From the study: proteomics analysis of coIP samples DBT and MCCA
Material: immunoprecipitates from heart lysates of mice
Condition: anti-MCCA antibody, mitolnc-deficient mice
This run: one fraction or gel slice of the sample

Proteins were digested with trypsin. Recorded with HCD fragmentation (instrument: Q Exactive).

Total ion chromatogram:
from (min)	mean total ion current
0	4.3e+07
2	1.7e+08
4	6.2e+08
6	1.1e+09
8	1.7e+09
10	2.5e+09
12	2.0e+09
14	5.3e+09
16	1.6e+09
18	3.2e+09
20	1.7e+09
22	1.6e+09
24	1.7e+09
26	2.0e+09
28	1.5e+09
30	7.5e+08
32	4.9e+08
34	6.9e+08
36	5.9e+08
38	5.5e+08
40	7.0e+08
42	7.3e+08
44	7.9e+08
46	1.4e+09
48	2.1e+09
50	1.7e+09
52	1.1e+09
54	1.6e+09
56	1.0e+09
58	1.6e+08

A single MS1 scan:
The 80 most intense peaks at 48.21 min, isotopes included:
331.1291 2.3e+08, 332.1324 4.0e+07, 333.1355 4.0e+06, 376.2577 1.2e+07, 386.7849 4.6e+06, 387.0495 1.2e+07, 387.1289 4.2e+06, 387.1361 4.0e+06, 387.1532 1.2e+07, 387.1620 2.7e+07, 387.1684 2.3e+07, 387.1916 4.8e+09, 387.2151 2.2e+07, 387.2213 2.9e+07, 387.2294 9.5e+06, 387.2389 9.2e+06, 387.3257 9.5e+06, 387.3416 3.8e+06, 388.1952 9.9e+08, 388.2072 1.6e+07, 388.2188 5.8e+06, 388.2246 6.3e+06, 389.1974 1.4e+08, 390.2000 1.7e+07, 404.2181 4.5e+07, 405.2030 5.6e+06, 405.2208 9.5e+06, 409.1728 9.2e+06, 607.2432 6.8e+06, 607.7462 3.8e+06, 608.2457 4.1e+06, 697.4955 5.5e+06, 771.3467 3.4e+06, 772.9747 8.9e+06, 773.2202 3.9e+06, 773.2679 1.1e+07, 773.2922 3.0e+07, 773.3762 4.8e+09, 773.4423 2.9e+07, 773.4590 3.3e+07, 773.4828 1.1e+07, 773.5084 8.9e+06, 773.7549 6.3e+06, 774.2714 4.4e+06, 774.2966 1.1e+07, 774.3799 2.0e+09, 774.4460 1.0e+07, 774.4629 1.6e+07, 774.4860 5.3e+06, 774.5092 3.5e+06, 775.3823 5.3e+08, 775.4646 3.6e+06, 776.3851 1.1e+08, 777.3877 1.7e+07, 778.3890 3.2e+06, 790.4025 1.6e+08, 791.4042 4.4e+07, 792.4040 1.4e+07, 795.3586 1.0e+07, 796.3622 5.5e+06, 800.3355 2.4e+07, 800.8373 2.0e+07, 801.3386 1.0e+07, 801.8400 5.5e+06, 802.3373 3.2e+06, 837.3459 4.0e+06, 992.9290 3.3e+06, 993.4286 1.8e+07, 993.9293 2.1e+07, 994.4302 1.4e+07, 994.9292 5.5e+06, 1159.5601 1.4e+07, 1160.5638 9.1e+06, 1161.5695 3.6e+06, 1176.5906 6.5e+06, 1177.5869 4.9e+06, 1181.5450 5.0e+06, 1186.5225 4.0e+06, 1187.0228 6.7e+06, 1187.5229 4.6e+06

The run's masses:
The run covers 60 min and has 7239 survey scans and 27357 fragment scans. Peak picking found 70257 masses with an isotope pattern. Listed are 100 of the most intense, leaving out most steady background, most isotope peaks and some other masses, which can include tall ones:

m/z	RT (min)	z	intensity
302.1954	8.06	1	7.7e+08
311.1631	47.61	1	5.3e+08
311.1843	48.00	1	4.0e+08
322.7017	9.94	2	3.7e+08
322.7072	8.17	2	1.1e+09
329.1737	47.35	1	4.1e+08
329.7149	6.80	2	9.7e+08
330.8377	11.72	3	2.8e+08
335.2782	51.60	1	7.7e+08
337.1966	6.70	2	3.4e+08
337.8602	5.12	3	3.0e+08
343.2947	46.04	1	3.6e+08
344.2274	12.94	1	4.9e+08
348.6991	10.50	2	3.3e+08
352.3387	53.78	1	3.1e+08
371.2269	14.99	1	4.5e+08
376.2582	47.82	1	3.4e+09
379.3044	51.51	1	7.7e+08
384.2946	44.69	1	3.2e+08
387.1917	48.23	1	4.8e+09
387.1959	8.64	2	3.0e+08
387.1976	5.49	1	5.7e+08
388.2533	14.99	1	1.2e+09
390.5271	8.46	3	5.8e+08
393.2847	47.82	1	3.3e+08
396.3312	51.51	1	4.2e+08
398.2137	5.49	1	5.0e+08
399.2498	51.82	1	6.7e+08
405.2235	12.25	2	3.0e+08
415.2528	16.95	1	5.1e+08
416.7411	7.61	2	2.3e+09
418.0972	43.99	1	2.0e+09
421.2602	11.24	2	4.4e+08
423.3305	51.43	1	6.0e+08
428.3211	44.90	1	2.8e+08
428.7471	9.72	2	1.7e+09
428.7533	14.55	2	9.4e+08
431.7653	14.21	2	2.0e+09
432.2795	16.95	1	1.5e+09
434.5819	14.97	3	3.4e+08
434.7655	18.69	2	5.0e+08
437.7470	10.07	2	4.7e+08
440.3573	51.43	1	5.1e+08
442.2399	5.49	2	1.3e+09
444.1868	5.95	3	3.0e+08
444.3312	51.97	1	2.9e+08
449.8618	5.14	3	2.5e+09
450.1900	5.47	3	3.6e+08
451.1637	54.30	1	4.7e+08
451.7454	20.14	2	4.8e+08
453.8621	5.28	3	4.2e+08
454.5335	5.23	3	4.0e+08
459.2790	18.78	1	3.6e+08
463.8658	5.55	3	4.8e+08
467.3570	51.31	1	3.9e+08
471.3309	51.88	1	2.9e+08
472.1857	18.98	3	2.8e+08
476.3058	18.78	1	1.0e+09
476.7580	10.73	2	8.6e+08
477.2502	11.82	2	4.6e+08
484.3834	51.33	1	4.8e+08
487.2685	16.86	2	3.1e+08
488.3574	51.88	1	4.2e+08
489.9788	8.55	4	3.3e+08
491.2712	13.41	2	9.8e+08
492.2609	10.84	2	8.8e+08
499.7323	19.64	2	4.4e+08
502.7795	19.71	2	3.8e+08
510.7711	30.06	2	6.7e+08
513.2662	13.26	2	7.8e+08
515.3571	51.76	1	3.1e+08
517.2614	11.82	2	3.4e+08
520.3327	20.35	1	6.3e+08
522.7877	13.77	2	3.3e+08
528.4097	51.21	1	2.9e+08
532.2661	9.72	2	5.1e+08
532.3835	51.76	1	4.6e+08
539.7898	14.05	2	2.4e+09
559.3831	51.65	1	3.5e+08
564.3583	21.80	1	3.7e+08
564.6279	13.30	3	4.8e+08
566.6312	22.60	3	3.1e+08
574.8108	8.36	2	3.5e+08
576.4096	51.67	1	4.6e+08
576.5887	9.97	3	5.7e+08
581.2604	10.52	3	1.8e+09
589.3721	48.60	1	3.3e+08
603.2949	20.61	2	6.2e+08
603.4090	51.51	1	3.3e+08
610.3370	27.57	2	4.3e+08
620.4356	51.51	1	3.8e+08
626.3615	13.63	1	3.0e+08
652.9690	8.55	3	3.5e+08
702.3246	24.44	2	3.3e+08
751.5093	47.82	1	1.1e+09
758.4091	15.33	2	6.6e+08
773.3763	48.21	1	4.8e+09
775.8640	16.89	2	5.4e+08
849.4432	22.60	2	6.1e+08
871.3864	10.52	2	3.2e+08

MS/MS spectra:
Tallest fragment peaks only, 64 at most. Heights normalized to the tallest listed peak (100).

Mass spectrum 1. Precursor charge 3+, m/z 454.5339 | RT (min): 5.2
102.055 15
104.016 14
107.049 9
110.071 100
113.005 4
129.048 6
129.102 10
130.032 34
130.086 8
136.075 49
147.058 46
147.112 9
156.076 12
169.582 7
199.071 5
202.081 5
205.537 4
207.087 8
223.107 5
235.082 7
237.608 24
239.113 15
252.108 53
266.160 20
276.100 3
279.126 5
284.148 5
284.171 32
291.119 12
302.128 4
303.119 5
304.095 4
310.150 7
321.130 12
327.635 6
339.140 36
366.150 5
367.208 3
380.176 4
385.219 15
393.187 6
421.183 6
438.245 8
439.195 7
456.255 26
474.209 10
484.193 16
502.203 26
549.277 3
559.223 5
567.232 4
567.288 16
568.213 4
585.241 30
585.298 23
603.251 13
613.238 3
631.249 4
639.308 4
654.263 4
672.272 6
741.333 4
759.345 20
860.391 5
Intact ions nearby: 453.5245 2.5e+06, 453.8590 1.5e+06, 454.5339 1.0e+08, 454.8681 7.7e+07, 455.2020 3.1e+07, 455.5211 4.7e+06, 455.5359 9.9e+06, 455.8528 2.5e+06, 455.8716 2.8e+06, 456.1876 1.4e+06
Peptide: HNSYTC(pam)EATHK
Confidence: 90%
Next best: n/a
From: Igk protein (Igk, Q58EU8)
Ion assignments:
102.055 15 Imm-E
104.016 14 none
107.049 9 none
110.071 100 Imm-H
113.005 4 none
129.048 6 none
129.102 10 y1-H2O
130.032 34 none
130.086 8 y1-NH3
136.075 49 Imm-Y
147.058 46 none
147.112 9 y1
156.076 12 none
169.582 7 none
199.071 5 none
202.081 5 int NS
205.537 4 none
207.087 8 none
223.107 5 none
235.082 7 b2-NH3
237.608 24 none
239.113 15 int TH
252.108 53 b2
266.160 20 y2-H2O
276.100 3 int TC(pam)
279.126 5 none
284.148 5 y5-H2O++
284.171 32 y2
291.119 12 none
302.128 4 b5++
303.119 5 none
304.095 4 int C(pam)E
310.150 7 int ATH
321.130 12 b3-H2O
327.635 6 none
339.140 36 b3
366.150 5 none
367.208 3 y3-H2O
380.176 4 y6++
385.219 15 y3
393.187 6 none
421.183 6 none
438.245 8 y4-H2O
439.195 7 int EATH
456.255 26 y4
474.209 10 a4
484.193 16 b4-H2O
502.203 26 b4
549.277 3 none
559.223 5 none
567.232 4 none
567.288 16 y5-H2O
568.213 4 none
585.241 30 b5-H2O
585.298 23 y5
603.251 13 b5
613.238 3 none
631.249 4 none
639.308 4 none
654.263 4 none
672.272 6 none
741.333 4 y6-H2O
759.345 20 y6
860.391 5 y7

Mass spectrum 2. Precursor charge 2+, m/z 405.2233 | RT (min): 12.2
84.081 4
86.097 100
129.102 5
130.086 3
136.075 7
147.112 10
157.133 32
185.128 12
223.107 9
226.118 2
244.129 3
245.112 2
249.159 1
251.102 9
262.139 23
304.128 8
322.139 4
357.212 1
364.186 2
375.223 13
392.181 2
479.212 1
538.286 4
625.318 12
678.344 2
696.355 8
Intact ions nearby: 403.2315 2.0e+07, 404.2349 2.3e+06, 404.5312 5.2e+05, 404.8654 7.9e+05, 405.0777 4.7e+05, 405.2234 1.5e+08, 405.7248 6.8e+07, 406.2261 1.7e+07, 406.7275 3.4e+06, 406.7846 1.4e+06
Peptide: LASYLDK
Confidence: 99%
Next best: n/a
From: Keratin, type I cytoskeletal 10 (KRT10, P13645, Homo sapiens) (or a close relative), a common contaminant
Ion assignments:
84.081 4 Imm-K-NH3
86.097 100 Imm-L/I
129.102 5 y1-H2O
130.086 3 y1-NH3
136.075 7 Imm-Y
147.112 10 y1
157.133 32 a2
185.128 12 b2
223.107 9 int SY-CO
226.118 2 none
244.129 3 y2-H2O
245.112 2 y2-NH3
249.159 1 none
251.102 9 int SY
262.139 23 y2
304.128 8 int ASY-H2O
322.139 4 int ASY
357.212 1 y3-H2O
364.186 2 int SYL
375.223 13 y3
392.181 2 int YLD
479.212 1 int SYLD
538.286 4 y4
625.318 12 y5
678.344 2 y6-H2O
696.355 8 y6

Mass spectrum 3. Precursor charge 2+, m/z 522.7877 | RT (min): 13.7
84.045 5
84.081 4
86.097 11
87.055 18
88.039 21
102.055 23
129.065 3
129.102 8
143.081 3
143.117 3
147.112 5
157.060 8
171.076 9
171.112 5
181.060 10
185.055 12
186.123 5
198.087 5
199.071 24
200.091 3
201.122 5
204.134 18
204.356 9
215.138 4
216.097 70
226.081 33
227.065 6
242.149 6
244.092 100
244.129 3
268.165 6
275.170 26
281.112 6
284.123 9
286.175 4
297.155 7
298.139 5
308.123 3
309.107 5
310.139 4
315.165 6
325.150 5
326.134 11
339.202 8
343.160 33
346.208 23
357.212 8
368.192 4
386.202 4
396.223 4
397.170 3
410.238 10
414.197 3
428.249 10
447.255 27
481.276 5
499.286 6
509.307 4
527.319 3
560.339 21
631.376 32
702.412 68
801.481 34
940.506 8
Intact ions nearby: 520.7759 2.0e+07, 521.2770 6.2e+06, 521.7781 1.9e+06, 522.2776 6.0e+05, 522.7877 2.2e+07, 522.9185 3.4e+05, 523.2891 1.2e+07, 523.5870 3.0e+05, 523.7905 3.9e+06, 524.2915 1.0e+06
Peptide: NEVAALTAAGK
Confidence: 99%
Next best: n/a
From: ATP synthase F(1) complex subunit gamma, mitochondrial (Atp5f1c, Q91VR2)
Ion assignments:
84.045 5 Imm-E-H2O
84.081 4 Imm-K-NH3
86.097 11 Imm-L/I
87.055 18 a1
88.039 21 none
102.055 23 Imm-E
129.065 3 int AG
129.102 8 y1-H2O
143.081 3 int AA
143.117 3 int VA-CO
147.112 5 y1
157.060 8 none
171.076 9 none
171.112 5 int VA
181.060 10 none
185.055 12 none
186.123 5 y2-H2O
198.087 5 none
199.071 24 none
200.091 3 none
201.122 5 none
204.134 18 y2
204.356 9 none
215.138 4 int LT
216.097 70 a2
226.081 33 b2-H2O
227.065 6 b2-NH3
242.149 6 int VAA
244.092 100 b2
244.129 3 int TAA
268.165 6 int ALT-H2O
275.170 26 y3
281.112 6 none
284.123 9 none
286.175 4 int ALT
297.155 7 none
298.139 5 none
308.123 3 none
309.107 5 none
310.139 4 none
315.165 6 a3
325.150 5 b3-H2O
326.134 11 b3-NH3
339.202 8 none
343.160 33 b3
346.208 23 y4
357.212 8 int AALT
368.192 4 none
386.202 4 a4
396.223 4 none
397.170 3 b4-NH3
410.238 10 none
414.197 3 b4
428.249 10 none
447.255 27 y5
481.276 5 none
499.286 6 none
509.307 4 none
527.319 3 none
560.339 21 y6
631.376 32 y7
702.412 68 y8
801.481 34 y9
940.506 8 none

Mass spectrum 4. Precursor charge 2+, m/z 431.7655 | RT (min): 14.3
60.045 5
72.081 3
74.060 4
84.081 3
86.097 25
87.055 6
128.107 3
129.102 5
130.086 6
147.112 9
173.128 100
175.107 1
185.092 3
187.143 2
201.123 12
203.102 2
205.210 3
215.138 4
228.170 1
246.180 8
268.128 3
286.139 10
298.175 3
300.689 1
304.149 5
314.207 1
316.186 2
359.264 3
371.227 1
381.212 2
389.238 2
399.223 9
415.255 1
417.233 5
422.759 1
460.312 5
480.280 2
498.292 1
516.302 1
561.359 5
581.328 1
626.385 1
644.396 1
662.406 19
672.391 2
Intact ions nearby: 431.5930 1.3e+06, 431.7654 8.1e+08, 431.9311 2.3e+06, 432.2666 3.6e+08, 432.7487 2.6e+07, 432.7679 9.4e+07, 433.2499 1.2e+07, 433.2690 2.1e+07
Peptide: TVTTLSIK
Confidence: 98%
Next best: n/a
From: Titin (Ttn, A2ASS6)
Ion assignments:
60.045 5 Imm-S
72.081 3 Imm-V
74.060 4 a1
84.081 3 Imm-K-NH3
86.097 25 Imm-L/I
87.055 6 none
128.107 3 none
129.102 5 y1-H2O
130.086 6 y1-NH3
147.112 9 y1
173.128 100 a2
175.107 1 int TT-CO
185.092 3 int TT-H2O
187.143 2 int TL-CO
201.123 12 b2
203.102 2 int TT
205.210 3 none
215.138 4 int TL
228.170 1 none
246.180 8 none
268.128 3 none
286.139 10 none
298.175 3 int TTL-H2O
300.689 1 none
304.149 5 none
314.207 1 int LSI
316.186 2 int TTL
359.264 3 none
371.227 1 none
381.212 2 none
389.238 2 none
399.223 9 none
415.255 1 int VTTL
417.233 5 none
422.759 1 precursor-H2O++
460.312 5 y4
480.280 2 none
498.292 1 b5-H2O
516.302 1 b5
561.359 5 y5
581.328 1 none
626.385 1 none
644.396 1 y6-H2O
662.406 19 y6
672.391 2 none

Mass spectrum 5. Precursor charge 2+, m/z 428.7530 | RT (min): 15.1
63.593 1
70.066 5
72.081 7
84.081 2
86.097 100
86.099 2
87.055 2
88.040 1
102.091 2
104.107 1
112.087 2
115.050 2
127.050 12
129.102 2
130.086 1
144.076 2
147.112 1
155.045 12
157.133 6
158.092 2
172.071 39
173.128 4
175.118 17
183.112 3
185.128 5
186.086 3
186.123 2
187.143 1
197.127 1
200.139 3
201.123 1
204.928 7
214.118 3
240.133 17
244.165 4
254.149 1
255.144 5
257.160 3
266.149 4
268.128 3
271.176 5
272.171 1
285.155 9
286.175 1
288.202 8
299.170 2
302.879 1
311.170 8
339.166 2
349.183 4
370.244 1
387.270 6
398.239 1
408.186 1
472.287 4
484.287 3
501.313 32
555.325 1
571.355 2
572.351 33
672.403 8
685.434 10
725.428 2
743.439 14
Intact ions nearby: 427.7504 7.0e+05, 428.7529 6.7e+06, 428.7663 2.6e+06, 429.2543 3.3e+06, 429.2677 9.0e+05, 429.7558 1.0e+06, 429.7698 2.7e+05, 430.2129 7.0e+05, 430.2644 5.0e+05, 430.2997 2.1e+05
Peptide: GNLANVIR
Confidence: 99%
Next best: n/a
From: ADP/ATP translocase 1 (Slc25a4, P48962) (or a close relative)
Ion assignments:
63.593 1 none
70.066 5 none
72.081 7 Imm-V
84.081 2 none
86.097 100 Imm-L/I
86.099 2 none
87.055 2 Imm-N
88.040 1 none
102.091 2 none
104.107 1 none
112.087 2 Imm-R-NH3
115.050 2 none
127.050 12 none
129.102 2 none
130.086 1 none
144.076 2 a2
147.112 1 none
155.045 12 b2-NH3
157.133 6 int LA-CO
158.092 2 y1-NH3
172.071 39 b2
173.128 4 none
175.118 17 y1
183.112 3 none
185.128 5 int LA
186.086 3 int AN
186.123 2 int NV-CO
187.143 1 none
197.127 1 none
200.139 3 none
201.123 1 none
204.928 7 none
214.118 3 int NV
240.133 17 none
244.165 4 none
254.149 1 none
255.144 5 none
257.160 3 a3
266.149 4 none
268.128 3 b3-NH3
271.176 5 y2-NH3
272.171 1 none
285.155 9 b3
286.175 1 none
288.202 8 y2
299.170 2 int NLA
302.879 1 none
311.170 8 none
339.166 2 b4-NH3
349.183 4 none
370.244 1 y3-NH3
387.270 6 y3
398.239 1 int LANV
408.186 1 none
472.287 4 none
484.287 3 y4-NH3
501.313 32 y4
555.325 1 y5-NH3
571.355 2 none
572.351 33 y5
672.403 8 none
685.434 10 y6
725.428 2 none
743.439 14 none

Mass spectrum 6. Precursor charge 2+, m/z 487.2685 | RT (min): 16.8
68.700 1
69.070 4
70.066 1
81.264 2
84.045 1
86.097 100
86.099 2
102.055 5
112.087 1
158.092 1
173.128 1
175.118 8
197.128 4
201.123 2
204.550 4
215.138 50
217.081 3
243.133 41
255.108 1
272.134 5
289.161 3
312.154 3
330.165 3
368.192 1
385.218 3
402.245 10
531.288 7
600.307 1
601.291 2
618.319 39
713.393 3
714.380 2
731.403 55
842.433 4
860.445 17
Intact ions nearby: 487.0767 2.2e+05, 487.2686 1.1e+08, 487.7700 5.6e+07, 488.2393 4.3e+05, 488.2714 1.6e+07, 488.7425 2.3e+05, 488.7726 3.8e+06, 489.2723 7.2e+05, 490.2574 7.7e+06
Peptide: IEISELNR
Confidence: 99%
Next best: n/a
From: Keratin, type II cytoskeletal 1 (KRT1, P04264, Homo sapiens) (or a close relative), a common contaminant
Ion assignments:
68.700 1 none
69.070 4 none
70.066 1 none
81.264 2 none
84.045 1 Imm-E-H2O
86.097 100 Imm-L/I
86.099 2 none
102.055 5 Imm-E
112.087 1 Imm-R-NH3
158.092 1 y1-NH3
173.128 1 int IS-CO
175.118 8 y1
197.128 4 none
201.123 2 int IS
204.550 4 none
215.138 50 a2
217.081 3 int SE
243.133 41 b2
255.108 1 none
272.134 5 y2-NH3
289.161 3 y2
312.154 3 int EIS-H2O
330.165 3 int EIS
368.192 1 none
385.218 3 y3-NH3
402.245 10 y3
531.288 7 y4
600.307 1 y5-H2O
601.291 2 y5-NH3
618.319 39 y5
713.393 3 y6-H2O
714.380 2 y6-NH3
731.403 55 y6
842.433 4 y7-H2O
860.445 17 y7

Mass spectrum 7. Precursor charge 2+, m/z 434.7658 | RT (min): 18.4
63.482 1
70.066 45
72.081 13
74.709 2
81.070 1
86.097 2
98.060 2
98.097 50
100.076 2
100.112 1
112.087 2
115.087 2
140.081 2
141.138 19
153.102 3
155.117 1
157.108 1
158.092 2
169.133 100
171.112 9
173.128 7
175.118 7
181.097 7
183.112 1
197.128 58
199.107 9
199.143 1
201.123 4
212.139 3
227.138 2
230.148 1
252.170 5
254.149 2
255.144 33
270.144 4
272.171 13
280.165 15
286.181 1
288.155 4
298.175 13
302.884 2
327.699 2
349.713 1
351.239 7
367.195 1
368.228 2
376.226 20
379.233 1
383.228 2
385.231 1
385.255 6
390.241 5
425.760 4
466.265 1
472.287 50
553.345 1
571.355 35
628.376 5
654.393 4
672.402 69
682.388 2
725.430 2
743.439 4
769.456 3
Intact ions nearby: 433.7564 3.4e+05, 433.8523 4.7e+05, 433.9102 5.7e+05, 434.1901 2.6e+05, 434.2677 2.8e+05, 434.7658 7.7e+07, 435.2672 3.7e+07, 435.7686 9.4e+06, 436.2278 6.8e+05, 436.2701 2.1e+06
Peptide: (+26)-VATVSLPR
Confidence: 80%
Next best: another sequence or form (20%)
From: Trypsin (P00761, Sus scrofa), a common contaminant, if the peptide is right
Ion assignments:
63.482 1 none
70.066 45 Imm-P
72.081 13 Imm-V
74.709 2 none
81.070 1 none
86.097 2 Imm-L/I
98.060 2 none
98.097 50 a1
100.076 2 none
100.112 1 none
112.087 2 Imm-R-NH3
115.087 2 none
140.081 2 none
141.138 19 none
153.102 3 none
155.117 1 none
157.108 1 y1-H2O
158.092 2 y1-NH3
169.133 100 a2
171.112 9 none
173.128 7 int TV-CO
175.118 7 y1
181.097 7 none
183.112 1 int TV-H2O
197.128 58 b2
199.107 9 none
199.143 1 none
201.123 4 int TV
212.139 3 none
227.138 2 none
230.148 1 none
252.170 5 none
254.149 2 none
255.144 33 y2-NH3
270.144 4 int TVS-H2O
272.171 13 y2
280.165 15 b3-H2O
286.181 1 y5++
288.155 4 int TVS
298.175 13 b3
302.884 2 none
327.699 2 y6-H2O++
349.713 1 none
351.239 7 none
367.195 1 none
368.228 2 y3-NH3
376.226 20 none
379.233 1 b4-H2O
383.228 2 none
385.231 1 none
385.255 6 y3
390.241 5 none
425.760 4 precursor-H2O++
466.265 1 b5-H2O
472.287 50 y4
553.345 1 y5-H2O
571.355 35 y5
628.376 5 none
654.393 4 y6-H2O
672.402 69 y6
682.388 2 none
725.430 2 y7-H2O
743.439 4 y7
769.456 3 none

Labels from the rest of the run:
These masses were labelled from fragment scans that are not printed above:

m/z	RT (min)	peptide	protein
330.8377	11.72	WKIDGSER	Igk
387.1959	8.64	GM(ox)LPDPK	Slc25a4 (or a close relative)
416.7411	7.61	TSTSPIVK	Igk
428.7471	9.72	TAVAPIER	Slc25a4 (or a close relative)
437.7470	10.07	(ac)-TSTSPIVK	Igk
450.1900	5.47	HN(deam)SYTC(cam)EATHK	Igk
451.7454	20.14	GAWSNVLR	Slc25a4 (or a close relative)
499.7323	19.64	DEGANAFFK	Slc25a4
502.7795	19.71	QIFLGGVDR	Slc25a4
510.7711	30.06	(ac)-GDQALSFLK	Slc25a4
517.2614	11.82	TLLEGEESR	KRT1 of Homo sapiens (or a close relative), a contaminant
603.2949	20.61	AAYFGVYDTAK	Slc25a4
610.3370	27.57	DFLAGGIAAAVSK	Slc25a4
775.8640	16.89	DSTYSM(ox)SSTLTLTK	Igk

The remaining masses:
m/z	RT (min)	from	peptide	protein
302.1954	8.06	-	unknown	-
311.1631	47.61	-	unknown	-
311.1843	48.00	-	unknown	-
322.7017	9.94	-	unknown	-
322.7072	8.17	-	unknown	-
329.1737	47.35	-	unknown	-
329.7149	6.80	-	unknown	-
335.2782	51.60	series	probably a PEG-type polymer or detergent, in a series with steps of C2H4O	-
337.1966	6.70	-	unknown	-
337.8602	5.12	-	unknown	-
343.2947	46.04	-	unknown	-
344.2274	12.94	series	probably a PEG-type polymer or detergent, in a series with steps of C2H4O	-
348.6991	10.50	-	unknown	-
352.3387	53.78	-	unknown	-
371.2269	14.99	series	probably a PEG-type polymer or detergent, in a series with steps of C2H4O	-
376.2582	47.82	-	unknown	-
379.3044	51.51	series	probably a PEG-type polymer or detergent, in a series with steps of C2H4O	-
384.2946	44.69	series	probably a PEG-type polymer or detergent, in a series with steps of C2H4O	-
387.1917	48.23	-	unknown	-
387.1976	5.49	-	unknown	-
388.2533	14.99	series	probably a PEG-type polymer or detergent, in a series with steps of C2H4O	-
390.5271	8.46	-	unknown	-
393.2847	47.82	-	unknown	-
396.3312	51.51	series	probably a PEG-type polymer or detergent, in a series with steps of C2H4O	-
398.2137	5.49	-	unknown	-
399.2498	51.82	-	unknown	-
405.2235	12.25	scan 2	LASYLDK	KRT10 of Homo sapiens (or a close relative), a contaminant
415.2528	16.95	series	probably a PEG-type polymer or detergent, in a series with steps of C2H4O	-
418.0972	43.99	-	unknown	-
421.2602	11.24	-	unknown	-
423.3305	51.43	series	probably a PEG-type polymer or detergent, in a series with steps of C2H4O	-
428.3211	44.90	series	probably a PEG-type polymer or detergent, in a series with steps of C2H4O	-
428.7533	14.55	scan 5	GNLANVIR	Slc25a4 (or a close relative)
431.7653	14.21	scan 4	TVTTLSIK	Ttn
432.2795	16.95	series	probably a PEG-type polymer or detergent, in a series with steps of C2H4O	-
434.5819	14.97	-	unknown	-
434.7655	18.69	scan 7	(+26)-VATVSLPR (uncertain)	Trypsin (P00761) of Sus scrofa, a contaminant, if the peptide is right
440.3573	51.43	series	probably a PEG-type polymer or detergent, in a series with steps of C2H4O	-
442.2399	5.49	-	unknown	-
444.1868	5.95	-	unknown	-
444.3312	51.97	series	probably a PEG-type polymer or detergent, in a series with steps of C2H4O	-
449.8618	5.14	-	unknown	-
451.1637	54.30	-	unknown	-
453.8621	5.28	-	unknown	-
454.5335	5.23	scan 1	HNSYTC(pam)EATHK	Igk
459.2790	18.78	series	probably a PEG-type polymer or detergent, in a series with steps of C2H4O	-
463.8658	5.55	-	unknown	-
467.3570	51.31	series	probably a PEG-type polymer or detergent, in a series with steps of C2H4O	-
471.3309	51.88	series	probably a PEG-type polymer or detergent, in a series with steps of C2H4O	-
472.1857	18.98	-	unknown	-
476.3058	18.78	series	probably a PEG-type polymer or detergent, in a series with steps of C2H4O	-
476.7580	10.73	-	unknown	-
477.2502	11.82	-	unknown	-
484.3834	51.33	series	probably a PEG-type polymer or detergent, in a series with steps of C2H4O	-
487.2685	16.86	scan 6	IEISELNR	KRT1 of Homo sapiens (or a close relative), a contaminant
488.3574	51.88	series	probably a PEG-type polymer or detergent, in a series with steps of C2H4O	-
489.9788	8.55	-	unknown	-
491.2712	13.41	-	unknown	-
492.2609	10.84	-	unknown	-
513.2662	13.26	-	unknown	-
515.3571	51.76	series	probably a PEG-type polymer or detergent, in a series with steps of C2H4O	-
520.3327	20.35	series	probably a PEG-type polymer or detergent, in a series with steps of C2H4O	-
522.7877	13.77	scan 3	NEVAALTAAGK	Atp5f1c
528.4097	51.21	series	probably a PEG-type polymer or detergent, in a series with steps of C2H4O	-
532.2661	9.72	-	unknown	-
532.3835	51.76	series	probably a PEG-type polymer or detergent, in a series with steps of C2H4O	-
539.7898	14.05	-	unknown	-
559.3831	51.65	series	probably a PEG-type polymer or detergent, in a series with steps of C2H4O	-
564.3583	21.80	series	probably a PEG-type polymer or detergent, in a series with steps of C2H4O	-
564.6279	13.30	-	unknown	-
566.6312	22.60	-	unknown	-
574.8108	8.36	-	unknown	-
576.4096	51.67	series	probably a PEG-type polymer or detergent, in a series with steps of C2H4O	-
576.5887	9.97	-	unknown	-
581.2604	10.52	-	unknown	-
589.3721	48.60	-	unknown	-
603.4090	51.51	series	probably a PEG-type polymer or detergent, in a series with steps of C2H4O	-
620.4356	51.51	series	probably a PEG-type polymer or detergent, in a series with steps of C2H4O	-
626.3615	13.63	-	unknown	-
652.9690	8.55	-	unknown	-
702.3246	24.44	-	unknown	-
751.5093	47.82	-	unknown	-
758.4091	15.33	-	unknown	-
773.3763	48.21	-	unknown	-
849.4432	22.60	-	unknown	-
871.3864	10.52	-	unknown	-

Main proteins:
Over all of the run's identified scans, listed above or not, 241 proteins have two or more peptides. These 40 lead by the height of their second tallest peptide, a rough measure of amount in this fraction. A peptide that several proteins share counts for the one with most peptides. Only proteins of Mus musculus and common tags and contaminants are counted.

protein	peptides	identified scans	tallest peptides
ADP/ATP translocase 1 (Slc25a4, P48962)	31	176	1.7e+09 1.0e+09 9.4e+08
Igk protein (Igk, Q58EU8)	35	188	2.3e+09 5.4e+08 4.0e+08
Keratin, type II cytoskeletal 1 (KRT1, P04264, Homo sapiens), a common contaminant	49	200	3.4e+08 3.1e+08 2.5e+08
ATP synthase F(1) complex subunit gamma, mitochondrial (Atp5f1c, Q91VR2)	19	56	3.3e+08 2.7e+08 2.5e+08
Myosin light chain 3 (Myl3, P09542)	16	44	1.5e+08 1.2e+08 9.1e+07
Alpha-crystallin B chain (Cryab, P23927)	13	48	1.4e+08 1.1e+08 8.7e+07
Solute carrier family 25 member 3 (Slc25a3, Q8VEM8)	13	36	1.4e+08 1.1e+08 7.2e+07
Trypsin (P00761, Sus scrofa), a common contaminant	8	64	5.2e+09 1.0e+08 7.6e+06
Immunoglobulin G-binding protein G (spg, P06654, Streptococcus sp.), a common contaminant	12	28	1.6e+08 8.6e+07 3.0e+07
Keratin, type I cytoskeletal 10 (KRT10, P13645, Homo sapiens), a common contaminant	36	72	3.0e+08 8.1e+07 7.8e+07
Keratin, type I cytoskeletal 9 (KRT9, P35527, Homo sapiens), a common contaminant	34	110	1.8e+08 8.0e+07 7.8e+07
Ig kappa chain V-II region 17S29.1 (P03976)	18	71	3.3e+09 8.0e+07 7.4e+07
Cytochrome b-c1 complex subunit Rieske, mitochondrial (Uqcrfs1, Q9CR68)	13	33	9.1e+07 7.7e+07 7.1e+07
ATP synthase peripheral stalk subunit b, mitochondrial (Atp5pb, Q9CQQ7)	16	36	2.8e+08 7.6e+07 6.9e+07
ATP synthase peripheral stalk subunit OSCP, mitochondrial (Atp5po, Q9DB20)	16	51	5.9e+07 5.3e+07 4.4e+07
Mitochondrial 2-oxoglutarate/malate carrier protein (Slc25a11, Q9CR62)	16	52	8.1e+07 5.0e+07 3.9e+07
ADP/ATP translocase 2 (Slc25a5, P51881)	8	17	7.3e+07 4.4e+07 4.0e+07
Keratin, type II cytoskeletal 2 epidermal (KRT2, P35908, Homo sapiens), a common contaminant	29	46	5.4e+07 4.3e+07 3.9e+07
Enoyl-CoA delta isomerase 1, mitochondrial (Eci1, P42125)	11	30	5.7e+07 4.1e+07 3.9e+07
Electron transfer flavoprotein subunit beta (Etfb, Q9DCW4)	16	32	7.4e+07 3.6e+07 2.5e+07
ATP synthase peripheral stalk subunit d, mitochondrial (Atp5pd, Q9DCX2)	11	19	5.2e+07 3.6e+07 1.9e+07
Mitochondrial carnitine/acylcarnitine carrier protein (Slc25a20, Q9Z2Z6)	14	19	3.7e+07 3.5e+07 3.3e+07
Cysteine and glycine-rich protein 3 (Csrp3, P50462)	9	19	3.7e+07 2.9e+07 2.6e+07
Titin (Ttn, A2ASS6)	2	2	2.0e+09 2.8e+07
Immunoglobulin heavy constant gamma 2A (Ighg2a, P01865) (or a close relative)	12	35	6.4e+07 2.6e+07 1.8e+07
Glutamine amidotransferase-like class 1 domain-containing protein 3, mitochondrial (Gatd3, Q9D172)	8	11	2.9e+07 2.6e+07 1.8e+07
Succinate dehydrogenase [ubiquinone] iron-sulfur subunit, mitochondrial (Sdhb, Q9CQA3)	14	19	3.1e+07 2.5e+07 2.2e+07
Cytochrome c oxidase subunit 2 (Mtco2, P00405)	4	8	3.9e+07 2.5e+07 6.8e+06
Albumin (ALB, P02769, Bos taurus), a common contaminant	18	25	2.6e+07 2.4e+07 1.5e+07
Triosephosphate isomerase (Tpi1, P17751)	11	19	2.6e+07 2.3e+07 1.6e+07
Small ribosomal subunit protein uS4 (Rps9, Q6ZWN5)	14	17	2.4e+07 2.1e+07 1.3e+07
Ras-related protein Rab-1A (Rab1a, P62821)	8	10	2.1e+07 2.1e+07 1.7e+07
Keratin, type I cytoskeletal 14 (KRT14, P02533, Homo sapiens), a common contaminant	22	30	2.3e+07 1.8e+07 1.3e+07
Keratin, type II cytoskeletal 5 (KRT5, P13647, Homo sapiens), a common contaminant	21	25	1.9e+07 1.8e+07 1.3e+07
Peroxiredoxin-1 (Prdx1, P35700)	7	10	6.2e+07 1.8e+07 1.6e+07
Enoyl-CoA hydratase, mitochondrial (Echs1, Q8BH95)	12	17	2.8e+07 1.6e+07 1.4e+07
Protein NipSnap homolog 2 (Nipsnap2, O55126)	10	12	1.9e+07 1.6e+07 1.3e+07
Myosin light chain 4 (Myl4, P09541)	6	7	1.9e+07 1.5e+07 1.4e+07
Small ribosomal subunit protein eS4 (Rps4x, P62702)	14	22	1.9e+07 1.4e+07 1.2e+07
Troponin I, cardiac muscle (Tnni3, P48787)	10	15	1.6e+07 1.4e+07 1.1e+07